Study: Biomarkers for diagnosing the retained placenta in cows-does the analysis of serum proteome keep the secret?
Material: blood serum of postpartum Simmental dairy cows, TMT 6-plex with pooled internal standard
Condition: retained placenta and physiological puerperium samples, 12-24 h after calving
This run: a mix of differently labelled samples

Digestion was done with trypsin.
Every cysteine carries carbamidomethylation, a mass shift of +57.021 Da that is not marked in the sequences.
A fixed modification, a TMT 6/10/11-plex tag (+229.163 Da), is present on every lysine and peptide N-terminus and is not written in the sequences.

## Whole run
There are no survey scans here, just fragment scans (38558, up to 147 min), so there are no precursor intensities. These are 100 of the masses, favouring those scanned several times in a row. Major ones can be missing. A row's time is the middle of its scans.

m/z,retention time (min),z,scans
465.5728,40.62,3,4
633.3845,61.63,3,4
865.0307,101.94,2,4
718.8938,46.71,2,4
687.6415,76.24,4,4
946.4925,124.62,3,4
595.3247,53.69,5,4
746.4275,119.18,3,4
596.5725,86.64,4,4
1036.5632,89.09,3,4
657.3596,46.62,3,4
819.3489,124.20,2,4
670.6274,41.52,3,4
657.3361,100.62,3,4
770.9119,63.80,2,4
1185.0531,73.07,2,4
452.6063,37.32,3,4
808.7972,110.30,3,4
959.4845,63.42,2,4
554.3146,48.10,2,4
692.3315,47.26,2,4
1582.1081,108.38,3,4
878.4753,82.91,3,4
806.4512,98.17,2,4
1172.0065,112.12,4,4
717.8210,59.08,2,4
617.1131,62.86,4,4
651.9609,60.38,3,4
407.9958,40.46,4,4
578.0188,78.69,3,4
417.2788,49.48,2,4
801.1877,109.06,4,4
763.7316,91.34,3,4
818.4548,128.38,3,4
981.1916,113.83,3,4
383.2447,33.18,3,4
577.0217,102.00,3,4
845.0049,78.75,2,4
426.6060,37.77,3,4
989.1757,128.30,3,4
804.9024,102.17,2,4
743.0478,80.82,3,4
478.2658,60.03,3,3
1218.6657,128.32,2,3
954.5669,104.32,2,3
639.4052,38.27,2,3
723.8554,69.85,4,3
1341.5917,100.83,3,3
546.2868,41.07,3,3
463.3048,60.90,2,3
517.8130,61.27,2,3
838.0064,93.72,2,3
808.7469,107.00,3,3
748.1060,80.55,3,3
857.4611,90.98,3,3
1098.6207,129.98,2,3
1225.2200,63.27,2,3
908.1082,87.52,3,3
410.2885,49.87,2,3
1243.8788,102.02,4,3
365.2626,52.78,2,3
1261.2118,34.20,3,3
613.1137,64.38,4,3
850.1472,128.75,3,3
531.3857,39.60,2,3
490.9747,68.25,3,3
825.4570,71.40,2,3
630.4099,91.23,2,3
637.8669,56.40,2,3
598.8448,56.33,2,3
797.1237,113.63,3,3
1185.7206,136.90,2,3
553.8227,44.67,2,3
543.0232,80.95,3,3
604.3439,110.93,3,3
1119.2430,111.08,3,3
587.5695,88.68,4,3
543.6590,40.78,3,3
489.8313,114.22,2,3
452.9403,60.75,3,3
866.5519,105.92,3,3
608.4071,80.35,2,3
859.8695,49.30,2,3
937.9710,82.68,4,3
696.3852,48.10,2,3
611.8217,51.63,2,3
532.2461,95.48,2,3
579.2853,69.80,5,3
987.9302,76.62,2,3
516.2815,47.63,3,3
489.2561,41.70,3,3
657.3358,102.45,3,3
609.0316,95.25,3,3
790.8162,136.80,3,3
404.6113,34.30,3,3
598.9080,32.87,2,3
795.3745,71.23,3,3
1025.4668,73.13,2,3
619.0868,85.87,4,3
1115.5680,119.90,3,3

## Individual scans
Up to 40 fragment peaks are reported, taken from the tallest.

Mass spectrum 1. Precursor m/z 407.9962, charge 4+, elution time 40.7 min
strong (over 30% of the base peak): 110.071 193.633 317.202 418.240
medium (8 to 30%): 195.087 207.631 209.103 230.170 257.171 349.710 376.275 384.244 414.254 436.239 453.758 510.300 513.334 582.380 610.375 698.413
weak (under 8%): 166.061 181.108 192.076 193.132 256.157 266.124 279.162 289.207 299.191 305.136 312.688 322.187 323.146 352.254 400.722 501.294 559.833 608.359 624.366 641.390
Annotation: y1 +K (376.275), y2 +H (513.334), y2^2 (257.171), y3 +Q (641.390), y4 +G (698.413), y4^2 (349.710), y5^2 +H (418.240), y5^3 (279.162), y6^2 +A (453.758), y7^2 +I (510.300), y8^2 +V (559.833), y9^2 +P (608.359), b1 +S (317.202), b2 +P (414.254), b4 +PV (610.375), y3-NH3 (624.366), y3-NH3^2 (312.688), a1 (289.207), a4 (582.380), int AH-CO (181.108), int HG (195.087), int AH (209.103), int QH (266.124), int IAH (322.187), int HGQ (323.146), imm H (110.071), cleaved tag (230.170)
Candidates, best first: {"SPPVIAHGQHK": "confident, 99%"}

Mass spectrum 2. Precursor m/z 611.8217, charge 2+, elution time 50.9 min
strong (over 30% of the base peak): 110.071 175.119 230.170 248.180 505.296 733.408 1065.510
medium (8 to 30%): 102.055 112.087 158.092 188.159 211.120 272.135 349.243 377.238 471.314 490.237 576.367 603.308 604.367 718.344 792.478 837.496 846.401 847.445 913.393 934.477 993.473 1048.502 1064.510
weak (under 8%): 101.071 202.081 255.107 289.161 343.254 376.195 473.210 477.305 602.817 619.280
Annotation: y1 +R (175.119), y2 +N (289.161), y3 +S (376.195), y4 +N (490.237), y5 +E (619.280), y6 +V (718.344), y7 +Q (846.401), b1 +F (377.238), b2 +Q (505.296), b3 +V (604.367), b4 +E (733.408), b5 +N (847.445), b6 +S (934.477), y1-NH3 (158.092), y2-NH3 (272.135), y4-NH3 (473.210), a1 (349.243), a2 (477.305), a3 (576.367), p-H2O^2 (602.817), p-NH3^2 (603.308), int NS (202.081), imm Q (101.071), imm E (102.055), imm R-NH3 (112.087), cleaved tag (230.170)
Candidates, best first: {"FQVENSNR": "confident, 99%"}

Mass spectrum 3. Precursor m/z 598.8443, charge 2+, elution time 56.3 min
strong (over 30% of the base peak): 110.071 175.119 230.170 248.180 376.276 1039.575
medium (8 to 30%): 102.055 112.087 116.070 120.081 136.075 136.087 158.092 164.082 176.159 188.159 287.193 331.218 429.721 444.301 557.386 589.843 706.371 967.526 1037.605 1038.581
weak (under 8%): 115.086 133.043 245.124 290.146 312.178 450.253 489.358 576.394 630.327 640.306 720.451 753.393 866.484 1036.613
Annotation: y1 +R (175.119), y2 +R (331.218), y3 +L (444.301), y4 +L (557.386), y5 +Y (720.451), b3 +CSY (640.306), b4 +L (753.393), y1-NH3 (158.092), p-H2O^2 (589.843), imm R-NH3 (112.087), imm C(cam) (133.043), imm Y (136.075), cleaved tag (230.170)
Candidates, best first: {"CSYLLRR": "fairly confident, 85%", "TIIYGSTGR": "doubtful, 10%"}
The fragments do not clearly separate these candidates.

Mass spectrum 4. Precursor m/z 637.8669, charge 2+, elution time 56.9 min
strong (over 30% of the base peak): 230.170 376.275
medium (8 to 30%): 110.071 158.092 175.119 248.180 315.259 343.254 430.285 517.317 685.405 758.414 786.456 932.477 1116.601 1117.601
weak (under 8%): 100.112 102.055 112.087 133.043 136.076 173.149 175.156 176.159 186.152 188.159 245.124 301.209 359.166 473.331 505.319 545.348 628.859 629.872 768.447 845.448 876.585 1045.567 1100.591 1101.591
Annotation: y1 +R (175.119), y7 (758.414), y8 +S (845.448), y9 +S (932.477), b1 +L (343.254), b2 +S (430.285), b3 +S (517.317), b5 +PA (685.405), b6 +T (786.456), y1-NH3 (158.092), y2-NH3 (245.124), y3-NH3 (359.166), b6-H2O (768.447), a1 (315.259), p-H2O^2 (628.859), imm R-NH3 (112.087), cleaved tag (230.170)
Candidates, best first: {"LSSPATLNSR": "confident, 99%"}

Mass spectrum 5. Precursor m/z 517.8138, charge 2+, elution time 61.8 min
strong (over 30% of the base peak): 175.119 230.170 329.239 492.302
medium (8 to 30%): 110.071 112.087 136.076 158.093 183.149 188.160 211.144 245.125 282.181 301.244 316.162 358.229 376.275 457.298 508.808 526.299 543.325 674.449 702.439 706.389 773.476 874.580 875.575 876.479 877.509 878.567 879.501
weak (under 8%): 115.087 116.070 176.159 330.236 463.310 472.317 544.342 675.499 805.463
Annotation: y1 +R (175.119), y5 (543.325), y6 +Y (706.389), b1 +V (329.239), b2 +Y (492.302), b4 +PL (702.439), b5 +A (773.476), y1-NH3 (158.093), y2-NH3 (245.125), y3-NH3 (316.162), y5-NH3 (526.299), a1 (301.244), p-H2O^2 (508.808), int PL-CO (183.149), int PL (211.144), int PLA (282.181), imm R-NH3 (112.087), imm Y (136.076), cleaved tag (230.170)
Candidates, best first: {"VYPLASR": "confident, 99%"}

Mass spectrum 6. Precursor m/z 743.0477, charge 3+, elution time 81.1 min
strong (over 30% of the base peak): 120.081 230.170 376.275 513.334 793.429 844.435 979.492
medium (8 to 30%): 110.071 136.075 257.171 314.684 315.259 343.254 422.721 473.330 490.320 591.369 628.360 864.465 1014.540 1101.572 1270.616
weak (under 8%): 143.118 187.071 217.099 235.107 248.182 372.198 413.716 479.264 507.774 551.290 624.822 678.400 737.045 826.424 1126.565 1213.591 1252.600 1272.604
Annotation: y1 +K (376.275), y2 +H (513.334), y2^2 (257.171), y3 +D (628.360), y3^2 (314.684), y4^2 +D (372.198), y5 +T (844.435), y5^2 (422.721), y6^2 +I (479.264), y7 +G (1014.540), y7^2 (507.774), y8 +S (1101.572), y8^2 (551.290), y9^2 +F (624.822), b1 +I (343.254), b2 +F (490.320), b3 +T (591.369), b4 +S (678.400), b5 +D (793.429), b6 +A (864.465), b7 +D (979.492), b8 +F (1126.565), b9 +S (1213.591), b10 +G (1270.616), y5-H2O (826.424), y5-H2O^2 (413.716), b10-H2O (1252.600), a1 (315.259), p-H2O^3 (737.045), int DA (187.071), int FS-H2O (217.099), int FS (235.107), imm H (110.071), imm F (120.081), cleaved tag (230.170)
Candidates, best first: {"IFTSDADFSGITDDHK": "confident, 99%"}

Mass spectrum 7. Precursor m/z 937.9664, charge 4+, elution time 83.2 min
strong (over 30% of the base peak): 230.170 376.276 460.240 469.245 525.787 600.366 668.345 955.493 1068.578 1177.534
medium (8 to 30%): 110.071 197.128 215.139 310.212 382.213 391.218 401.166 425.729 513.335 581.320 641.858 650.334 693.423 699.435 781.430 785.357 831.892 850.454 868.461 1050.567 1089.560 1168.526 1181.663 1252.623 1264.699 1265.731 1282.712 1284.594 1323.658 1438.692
Annotation: y1 +K (376.276), y2 +H (513.335), y3 +S (600.366), y4 +V (699.435), y7 +TCE (1089.560), y8 +Y (1252.623), y9 +A (1323.658), y10 +D (1438.692), y12^2 +SH (831.892), y18^2 (1177.534), y18^3 (785.357), y20^2 +TL (1284.594), b3 +STY (581.320), b4 +S (668.345), b5 +L (781.430), b6 +S (868.461), b7 +S (955.493), b8 +I (1068.578), b9 +L (1181.663), b10 +T (1282.712), y18-H2O^2 (1168.526), b4-H2O (650.334), b6-H2O (850.454), b8-H2O (1050.567), b10-H2O (1264.699), int LT-H2O (197.128), int LT (215.139), int PSSE (401.166), imm H (110.071), cleaved tag (230.170)
Candidates, best first: {"STYSLSSILTLPSSEYQSHDAYTCEVSHK": "confident, 99%"}

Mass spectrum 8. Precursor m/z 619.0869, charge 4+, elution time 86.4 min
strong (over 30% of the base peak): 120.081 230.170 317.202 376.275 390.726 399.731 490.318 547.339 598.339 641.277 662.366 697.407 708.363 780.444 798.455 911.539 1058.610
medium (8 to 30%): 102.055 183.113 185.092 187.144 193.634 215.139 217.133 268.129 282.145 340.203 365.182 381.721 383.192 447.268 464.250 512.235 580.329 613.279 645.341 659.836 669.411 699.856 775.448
Annotation: y1 +K (376.275), y2 +N (490.318), y3 +G (547.339), y4 +N[Deamidated] (662.366), y5 +L (775.448), y10^2 (659.836), y11^2 +P (708.363), b1 +S (317.202), b4 +PPS (598.339), b5 +V (697.407), b6 +T (798.455), b7 +L (911.539), b8 +F (1058.610), y4-NH3 (645.341), y11-NH3^2 (699.856), b4-H2O (580.329), b6-H2O (780.444), a5 (669.411), int PS (185.092), int TL-CO (187.144), int TL (215.139), int PPS (282.145), int PPST (383.192), int PPSTE (512.235), int PPSTEE (641.277), imm E (102.055), imm F (120.081), cleaved tag (230.170)
Candidates, best first: {"SPPSVTLFPPSTEELN[Deamidated]GNK": "confident, 99%"}

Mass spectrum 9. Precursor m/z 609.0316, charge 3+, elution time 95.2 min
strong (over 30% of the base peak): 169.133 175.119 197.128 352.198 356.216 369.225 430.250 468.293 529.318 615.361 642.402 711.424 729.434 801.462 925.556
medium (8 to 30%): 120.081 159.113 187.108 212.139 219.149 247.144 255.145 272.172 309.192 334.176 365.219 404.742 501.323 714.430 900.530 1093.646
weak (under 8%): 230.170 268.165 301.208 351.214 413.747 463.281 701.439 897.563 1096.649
Annotation: y1 +R (175.119), y2 +P (272.172), y3 +P (369.225), y4 +V (468.293), y5 +F (615.361), y6 +V (714.430), y7 +S (801.462), y8 +V (900.530), y10 +PV (1096.649), b1 +A (301.208), b2 +E (430.250), b3 +V (529.318), b4 +L (642.402), b5 +S (729.434), b7 +PV (925.556), y2-NH3 (255.145), y3-H2O (351.214), y3-NH3 (352.198), b5-H2O (711.424), b9-H2O (1093.646), a3 (501.323), a5 (701.439), a7 (897.563), int VS-CO (159.113), int PV-CO (169.133), int VS (187.108), int PV (197.128), int VF-CO (219.149), int VF (247.144), int SVF (334.176), imm F (120.081), cleaved tag (230.170)
Candidates, best first: {"AEVLSPVVSVFVPPR": "confident, 99%"}

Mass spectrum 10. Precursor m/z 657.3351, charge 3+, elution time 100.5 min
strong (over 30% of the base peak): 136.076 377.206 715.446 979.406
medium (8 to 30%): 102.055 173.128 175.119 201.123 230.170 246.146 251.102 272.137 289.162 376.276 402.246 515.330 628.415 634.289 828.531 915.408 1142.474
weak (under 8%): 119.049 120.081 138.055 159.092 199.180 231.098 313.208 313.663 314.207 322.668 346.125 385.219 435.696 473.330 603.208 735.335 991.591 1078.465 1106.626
Annotation: y1 +R (175.119), y2 +N (289.162), y3 +L (402.246), y4 +I (515.330), y5 +L (628.415), y6 +S (715.446), y7 +L (828.531), y8 +Y (991.591), y9 +D (1106.626), b1 +M[Oxidation] (377.206), b3 +PC (634.289), b4 +T (735.335), b6 +ED (979.406), b7 +Y (1142.474), y2-NH3 (272.137), y3-NH3 (385.219), b6-CH4SO (915.408), b7-CH4SO (1078.465), int LS-CO (173.128), int LS (201.123), int TE (231.098), int LSL (314.207), int TED (346.125), int PCTED (603.208), imm E (102.055), imm Y (136.076), cleaved tag (230.170)
Candidates, best first: {"M[Oxidation]PCTEDYLSLILNR": "confident, 99%"}

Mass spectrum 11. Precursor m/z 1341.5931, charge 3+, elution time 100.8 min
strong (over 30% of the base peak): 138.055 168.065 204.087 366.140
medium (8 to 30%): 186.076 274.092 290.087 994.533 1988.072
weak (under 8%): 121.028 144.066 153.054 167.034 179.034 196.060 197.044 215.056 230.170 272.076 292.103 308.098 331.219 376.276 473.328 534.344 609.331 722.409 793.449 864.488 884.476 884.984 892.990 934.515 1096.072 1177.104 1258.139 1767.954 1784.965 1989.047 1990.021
Annotation: y1 +K (376.276), y3 +GT (534.344), b1 +T (331.219), b3 +FM (609.331), b4 +L (722.409), b5 +A (793.449), b6 +A (864.488), HexNAc fragment (138.055), HexNAc fragment (144.066), HexNAc-2H2O (168.065), HexNAc-H2O (186.076), HexNAc (204.087), NeuAc-H2O (274.092), NeuAc (292.103), HexHexNAc (366.140), Y0^2 (892.990), Y1^2 (994.533), Y2^2 (1096.072), Y3^2 (1177.104), Y4^2 (1258.139), Y0 (1784.965), Y1 (1988.072), cleaved tag (230.170)
Candidates, best first: {"TFMLAASWNGTK with an N-glycan of about 2238 Da, composition not settled": "fairly confident, 90%"}

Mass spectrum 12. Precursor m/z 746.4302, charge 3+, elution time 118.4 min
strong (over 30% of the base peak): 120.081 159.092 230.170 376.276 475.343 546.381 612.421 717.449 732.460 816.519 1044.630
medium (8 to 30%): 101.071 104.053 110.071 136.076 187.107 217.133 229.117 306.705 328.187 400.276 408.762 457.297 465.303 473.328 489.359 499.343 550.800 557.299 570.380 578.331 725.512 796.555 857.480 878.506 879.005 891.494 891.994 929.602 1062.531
Annotation: y1 +K (376.276), y2 +I (489.359), y3 +G (546.381), y4 +W (732.460), b2 +NI (457.297), b3 +L (570.380), b4 +F (717.449), b5 +V (816.519), b6 +I (929.602), b7 +D (1044.630), int VS (187.107), int ID (229.117), int VID (328.187), imm M (104.053), imm F (120.081), imm W (159.092), cleaved tag (230.170)
Candidates, best first: {"NILFVIDVSGSMWGIK": "confident, 99%"}

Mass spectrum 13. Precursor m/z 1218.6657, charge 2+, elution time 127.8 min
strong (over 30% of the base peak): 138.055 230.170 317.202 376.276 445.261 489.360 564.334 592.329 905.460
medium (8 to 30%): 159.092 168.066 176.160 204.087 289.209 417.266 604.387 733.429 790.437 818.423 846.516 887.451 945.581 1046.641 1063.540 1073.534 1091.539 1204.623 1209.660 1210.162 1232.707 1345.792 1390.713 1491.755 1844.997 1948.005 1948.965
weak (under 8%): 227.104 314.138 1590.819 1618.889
Annotation: y1 +K (376.276), y2 +L (489.360), y3 +D (604.387), y4 +E (733.429), y5 +I (846.516), y6 +V (945.581), y7 +T (1046.641), y8 +W (1232.707), y9 +L (1345.792), y11 +SW (1618.889), y13 +PE (1844.997), b1 +S (317.202), b2 +Q (445.261), b3 +F (592.329), b5 +PE (818.423), b6 +S (905.460), b7 +W (1091.539), b8 +L (1204.623), b9 +W (1390.713), b10 +T (1491.755), b11 +V (1590.819), b6-H2O (887.451), b7-H2O (1073.534), a1 (289.209), a2 (417.266), a3 (564.334), a7 (1063.540), p-H2O^2 (1209.660), p-NH3^2 (1210.162), int PE (227.104), int PES (314.138), imm W (159.092), cleaved tag (230.170)
Candidates, best first: {"SQFPESWLWTVIEDLK": "confident, 99%"}

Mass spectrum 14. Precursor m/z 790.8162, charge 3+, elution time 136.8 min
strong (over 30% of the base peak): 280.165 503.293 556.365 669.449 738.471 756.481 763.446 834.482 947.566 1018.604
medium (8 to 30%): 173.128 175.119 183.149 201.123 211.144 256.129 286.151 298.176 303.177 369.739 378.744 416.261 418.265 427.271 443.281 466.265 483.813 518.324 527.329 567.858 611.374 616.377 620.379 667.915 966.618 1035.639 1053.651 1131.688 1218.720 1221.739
Annotation: y1 +R (175.119), y3 +GA (303.177), y4 +L (416.261), y5 +S (503.293), y6 +L (616.377), y7 +F (763.446), y8 +A (834.482), y9 +L (947.566), y10 +A (1018.604), y11 +I (1131.688), y12 +S (1218.720), b2 +NV (443.281), b3 +I (556.365), b4 +L (669.449), b5 +S (756.481), b7 +PL (966.618), b8 +S (1053.651), y3-NH3 (286.151), b5-H2O (738.471), b8-H2O (1035.639), b10-H2O (1221.739), int LS-CO (173.128), int PL-CO (183.149), int LS (201.123), int PL (211.144), int LSP-H2O (280.165), int LSP (298.176)
Candidates, best first: {"NVILSPLSVSIALAFLSLGAR": "confident, 99%"}

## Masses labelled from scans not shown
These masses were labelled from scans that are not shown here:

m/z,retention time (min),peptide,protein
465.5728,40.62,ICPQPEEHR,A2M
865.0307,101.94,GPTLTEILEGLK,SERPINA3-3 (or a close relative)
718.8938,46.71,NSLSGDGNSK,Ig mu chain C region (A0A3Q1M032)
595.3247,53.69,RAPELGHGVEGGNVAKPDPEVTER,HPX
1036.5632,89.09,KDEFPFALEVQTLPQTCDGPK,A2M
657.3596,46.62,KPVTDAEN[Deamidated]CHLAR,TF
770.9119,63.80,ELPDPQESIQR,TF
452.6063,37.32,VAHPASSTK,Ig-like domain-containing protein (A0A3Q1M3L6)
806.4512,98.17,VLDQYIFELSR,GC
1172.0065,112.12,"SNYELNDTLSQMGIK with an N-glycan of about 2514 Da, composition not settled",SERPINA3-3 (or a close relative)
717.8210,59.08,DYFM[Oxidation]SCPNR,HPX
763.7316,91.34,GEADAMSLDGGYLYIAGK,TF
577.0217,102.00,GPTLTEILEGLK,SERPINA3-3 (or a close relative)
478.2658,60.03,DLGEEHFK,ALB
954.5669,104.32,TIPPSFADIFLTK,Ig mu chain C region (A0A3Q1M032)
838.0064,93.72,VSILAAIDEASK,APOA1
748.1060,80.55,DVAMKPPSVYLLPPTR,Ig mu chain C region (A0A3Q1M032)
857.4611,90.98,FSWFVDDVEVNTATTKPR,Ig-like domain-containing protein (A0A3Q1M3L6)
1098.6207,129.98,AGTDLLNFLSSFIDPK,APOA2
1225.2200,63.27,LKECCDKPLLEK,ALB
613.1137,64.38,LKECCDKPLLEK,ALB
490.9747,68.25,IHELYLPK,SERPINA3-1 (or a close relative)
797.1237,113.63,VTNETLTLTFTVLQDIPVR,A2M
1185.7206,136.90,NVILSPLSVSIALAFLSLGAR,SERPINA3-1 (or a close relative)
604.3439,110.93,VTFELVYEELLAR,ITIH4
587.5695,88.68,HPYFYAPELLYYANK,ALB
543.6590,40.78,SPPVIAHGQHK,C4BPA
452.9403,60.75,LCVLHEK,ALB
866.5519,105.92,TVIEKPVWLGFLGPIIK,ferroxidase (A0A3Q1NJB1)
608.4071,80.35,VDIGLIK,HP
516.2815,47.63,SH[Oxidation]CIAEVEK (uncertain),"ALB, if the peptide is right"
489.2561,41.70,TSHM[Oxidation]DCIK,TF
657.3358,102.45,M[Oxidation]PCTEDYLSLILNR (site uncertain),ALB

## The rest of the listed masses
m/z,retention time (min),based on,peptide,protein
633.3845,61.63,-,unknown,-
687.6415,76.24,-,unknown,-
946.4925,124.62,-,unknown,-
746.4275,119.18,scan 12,NILFVIDVSGSMWGIK,ITIH2
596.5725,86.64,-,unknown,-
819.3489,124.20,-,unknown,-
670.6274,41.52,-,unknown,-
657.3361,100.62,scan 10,M[Oxidation]PCTEDYLSLILNR,ALB
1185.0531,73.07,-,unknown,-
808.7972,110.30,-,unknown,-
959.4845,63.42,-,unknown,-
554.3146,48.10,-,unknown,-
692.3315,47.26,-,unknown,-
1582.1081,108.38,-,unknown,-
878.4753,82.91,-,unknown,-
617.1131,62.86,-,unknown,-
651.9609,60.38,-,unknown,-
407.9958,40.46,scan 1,SPPVIAHGQHK,C4BPA
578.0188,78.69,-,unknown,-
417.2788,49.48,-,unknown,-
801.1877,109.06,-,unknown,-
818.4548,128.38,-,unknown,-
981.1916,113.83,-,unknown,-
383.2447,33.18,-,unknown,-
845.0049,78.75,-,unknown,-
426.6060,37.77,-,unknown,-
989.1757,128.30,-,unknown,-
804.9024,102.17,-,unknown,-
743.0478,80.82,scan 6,IFTSDADFSGITDDHK,a variant or close relative of SERPINA3-7
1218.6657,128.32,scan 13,SQFPESWLWTVIEDLK,C3
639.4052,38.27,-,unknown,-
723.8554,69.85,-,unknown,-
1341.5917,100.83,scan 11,TFMLAASWNGTK plus an N-glycan near 2238 Da; its composition is open,ORM1
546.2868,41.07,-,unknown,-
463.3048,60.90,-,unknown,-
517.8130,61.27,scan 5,VYPLASR,a variant or close relative of Ig-like domain-containing protein (A0A3Q1M3L6)
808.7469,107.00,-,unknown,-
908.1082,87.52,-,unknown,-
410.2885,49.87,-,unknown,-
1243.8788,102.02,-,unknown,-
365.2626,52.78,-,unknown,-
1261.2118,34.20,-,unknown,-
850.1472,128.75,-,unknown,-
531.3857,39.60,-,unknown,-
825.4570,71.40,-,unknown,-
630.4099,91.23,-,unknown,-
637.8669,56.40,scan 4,LSSPATLNSR,"Trypsin (P00761) of Sus scrofa, a contaminant"
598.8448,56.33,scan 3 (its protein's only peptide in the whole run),CSYLLRR,glucuronosyltransferase (A0A3Q1MXE3) (rests on one peptide)
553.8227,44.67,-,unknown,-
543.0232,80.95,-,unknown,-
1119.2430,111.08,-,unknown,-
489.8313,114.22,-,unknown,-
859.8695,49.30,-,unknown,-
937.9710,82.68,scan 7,STYSLSSILTLPSSEYQSHDAYTCEVSHK,IGK
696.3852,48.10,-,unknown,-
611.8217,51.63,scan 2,FQVENSNR,A2M
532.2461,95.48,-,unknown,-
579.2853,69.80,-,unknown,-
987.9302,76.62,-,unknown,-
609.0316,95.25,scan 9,AEVLSPVVSVFVPPR,Ig mu chain C region (A0A3Q1M032)
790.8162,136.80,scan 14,NVILSPLSVSIALAFLSLGAR,SERPINA3-1 (or a close relative)
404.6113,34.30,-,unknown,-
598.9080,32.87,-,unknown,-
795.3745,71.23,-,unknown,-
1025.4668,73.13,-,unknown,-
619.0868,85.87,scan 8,SPPSVTLFPPSTEELN[Deamidated]GNK,IGL@
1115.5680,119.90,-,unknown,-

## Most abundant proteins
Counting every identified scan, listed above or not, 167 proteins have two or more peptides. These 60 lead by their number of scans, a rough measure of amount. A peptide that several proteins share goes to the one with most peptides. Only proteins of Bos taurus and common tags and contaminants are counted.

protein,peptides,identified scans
"Albumin (ALB, P02769)",189,1568
"Complement C3 (C3, Q2UVX4)",183,490
"Alpha-2-macroglobulin (A2M, Q7SIH1)",151,475
"Serotransferrin (TF, Q29443)",94,344
Ig-like domain-containing protein (A0A3Q1M3L6),68,294
"IGL@ protein (IGL@, Q3T101)",91,255
"Serpin A3-1 (SERPINA3-1, Q9TTE1)",51,206
"Inter-alpha-trypsin inhibitor heavy chain H4 (ITIH4, Q3T052)",76,183
Ig mu chain C region (A0A3Q1M032),56,180
Ig-like domain-containing protein (A0AAA9T0J6),25,162
"Hemopexin (HPX, Q3SZV7)",50,154
"Haptoglobin (HP, Q2TBU0)",44,137
"Complement C4 (C4, P01030)",91,130
"Alpha-1-acid glycoprotein (ORM1, Q3SZR3)",25,125
"Apolipoprotein A-I (APOA1, P15497)",31,121
"Alpha-1-antiproteinase (SERPINA1, P34955)",37,117
"Vitamin D-binding protein (GC, Q3MHN5)",46,105
"Complement C5 (C5, F1MY85)",71,88
"ferroxidase (CP, A0A3Q1NJB1)",54,86
"Complement factor H (CFH, Q28085)",59,84
"Complement factor B (CFB, P81187)",39,71
"Serpin A3-3 (SERPINA3-3, Q3ZEJ6) (or a close relative)",17,70
"Alpha-2-HS-glycoprotein (AHSG, P12763)",17,62
"Inter-alpha-trypsin inhibitor heavy chain H1 (ITIH1, Q0VCM5)",31,60
Ig-like domain-containing protein (A5D7Q2),46,56
"Plasminogen (PLG, P06868)",43,55
"Kininogen-1 (KNG1, P01044)",31,55
"Hemoglobin subunit beta (HBB, P02070)",17,55
"Pregnancy zone protein (LOC506828, F1MJK3)",42,52
"IGK protein (IGK, Q05B55)",26,52
"Prothrombin (F2, P00735)",30,51
"Trypsin (P00761, Sus scrofa), a common contaminant",14,51
"C4b-binding protein alpha chain (C4BPA, Q28065)",31,49
"Primary amine oxidase, liver isozyme (Q29437)",27,45
"Inter-alpha-trypsin inhibitor heavy chain 2 (ITIH2, A0AAA9RW75)",29,41
"Apolipoprotein A-IV (APOA4, Q32PJ2)",25,39
"Serpin A3-7 (SERPINA3-7, A2I7N3)",18,39
"Fibronectin (FN1, P07589)",33,37
"Serpin family D member 1 (SERPIND1, F6R4P6)",21,37
Protein HP-20 homolog (Q2KIT0),18,37
"Complement component C9 (C9, Q3MHN2)",24,35
"Gelsolin (GSN, Q3SX14)",24,34
"Alpha-1B-glycoprotein (A1BG, Q2KJF1)",19,33
"Hemoglobin subunit alpha (HBA, P01966)",10,31
"Beta-2-glycoprotein 1 (APOH, P17690)",18,30
Protein HP-25 homolog 2 (Q2KIU3),14,30
"Complement factor I (CFI, A0A3Q1MIF4)",25,29
"Thrombospondin-1 (THBS1, Q28178)",22,29
"Angiotensinogen (AGT, P01017)",20,29
"Serpin A3-5 (SERPINA3-5, A2I7N1)",8,29
"Complement component C6 (C6, Q29RU4)",24,28
"Antithrombin-III (SERPINC1, P41361)",19,27
"Histidine-rich glycoprotein (BTHRG, Q9BGU1)",18,27
"Keratin, type I cytoskeletal 10 (KRT10, P13645, Homo sapiens), a common contaminant",22,26
"CD5 molecule like (CD5L, A6QNW7)",18,26
"Keratin, type II cytoskeletal 1 (KRT1, P04264, Homo sapiens), a common contaminant",20,25
"Leucine rich alpha-2-glycoprotein 1 (LRG1, A0AAA9TBW3)",11,25
"Apolipoprotein A-II (APOA2, P81644)",6,24
"Coagulation factor V (F5, Q28107)",22,23
"Afamin (AFM, G3MYZ3)",19,23

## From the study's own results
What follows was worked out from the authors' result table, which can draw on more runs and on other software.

Blood serum proteome of dairy cows with retained placenta compared with cows after a normal calving

Retained placenta is a common disorder of dairy cows in which the fetal membranes are not expelled within 12–24 hours of calving. It harms the cow's health and milk yield. Serum was taken from the tail vein of mostly Simmental cows, 3 to 5 years old, 12–24 hours after spontaneous calving. Cows diagnosed with retained placenta were compared with cows whose placenta was expelled normally. Proteins were quantified by isobaric-tag mass spectrometry against a pooled reference.

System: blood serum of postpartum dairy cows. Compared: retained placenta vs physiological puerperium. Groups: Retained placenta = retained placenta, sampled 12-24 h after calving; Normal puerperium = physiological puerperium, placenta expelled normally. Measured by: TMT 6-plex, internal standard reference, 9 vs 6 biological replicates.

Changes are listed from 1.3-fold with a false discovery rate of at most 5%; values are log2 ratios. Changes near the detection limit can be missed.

Of 127 proteins compared, 4 were higher and 2 lower in “Retained placenta” than in “Normal puerperium”.

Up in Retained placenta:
  HP (Haptoglobin)	+0.9, 9/9 agree
  BPI (Lipopolysaccharide-binding protein)	+0.5, 9/9 agree
  GPX3 (Glutathione peroxidase)	+0.4, 8/9 agree
  ITIH4 (Inter-alpha-trypsin inhibitor heavy chain H4)	+0.4, 9/9 agree

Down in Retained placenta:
  HRG (Histidine rich glycoprotein)	-0.5, 9/9 agree
  APOA4 (Apolipoprotein A4)	-0.5, 9/9 agree

The proteins higher in retained placenta are mainly liver-made acute-phase and innate-immunity proteins: haptoglobin, lipopolysaccharide-binding protein (listed under the symbol BPI) and inter-alpha-trypsin inhibitor heavy chain H4; glutathione peroxidase, made mostly by the kidney, is also higher. Apolipoprotein A4 and histidine-rich glycoprotein are lower, as expected for proteins that fall during systemic inflammation. All the differences are modest, consistent with a general inflammatory response rather than proteins released by the placenta itself.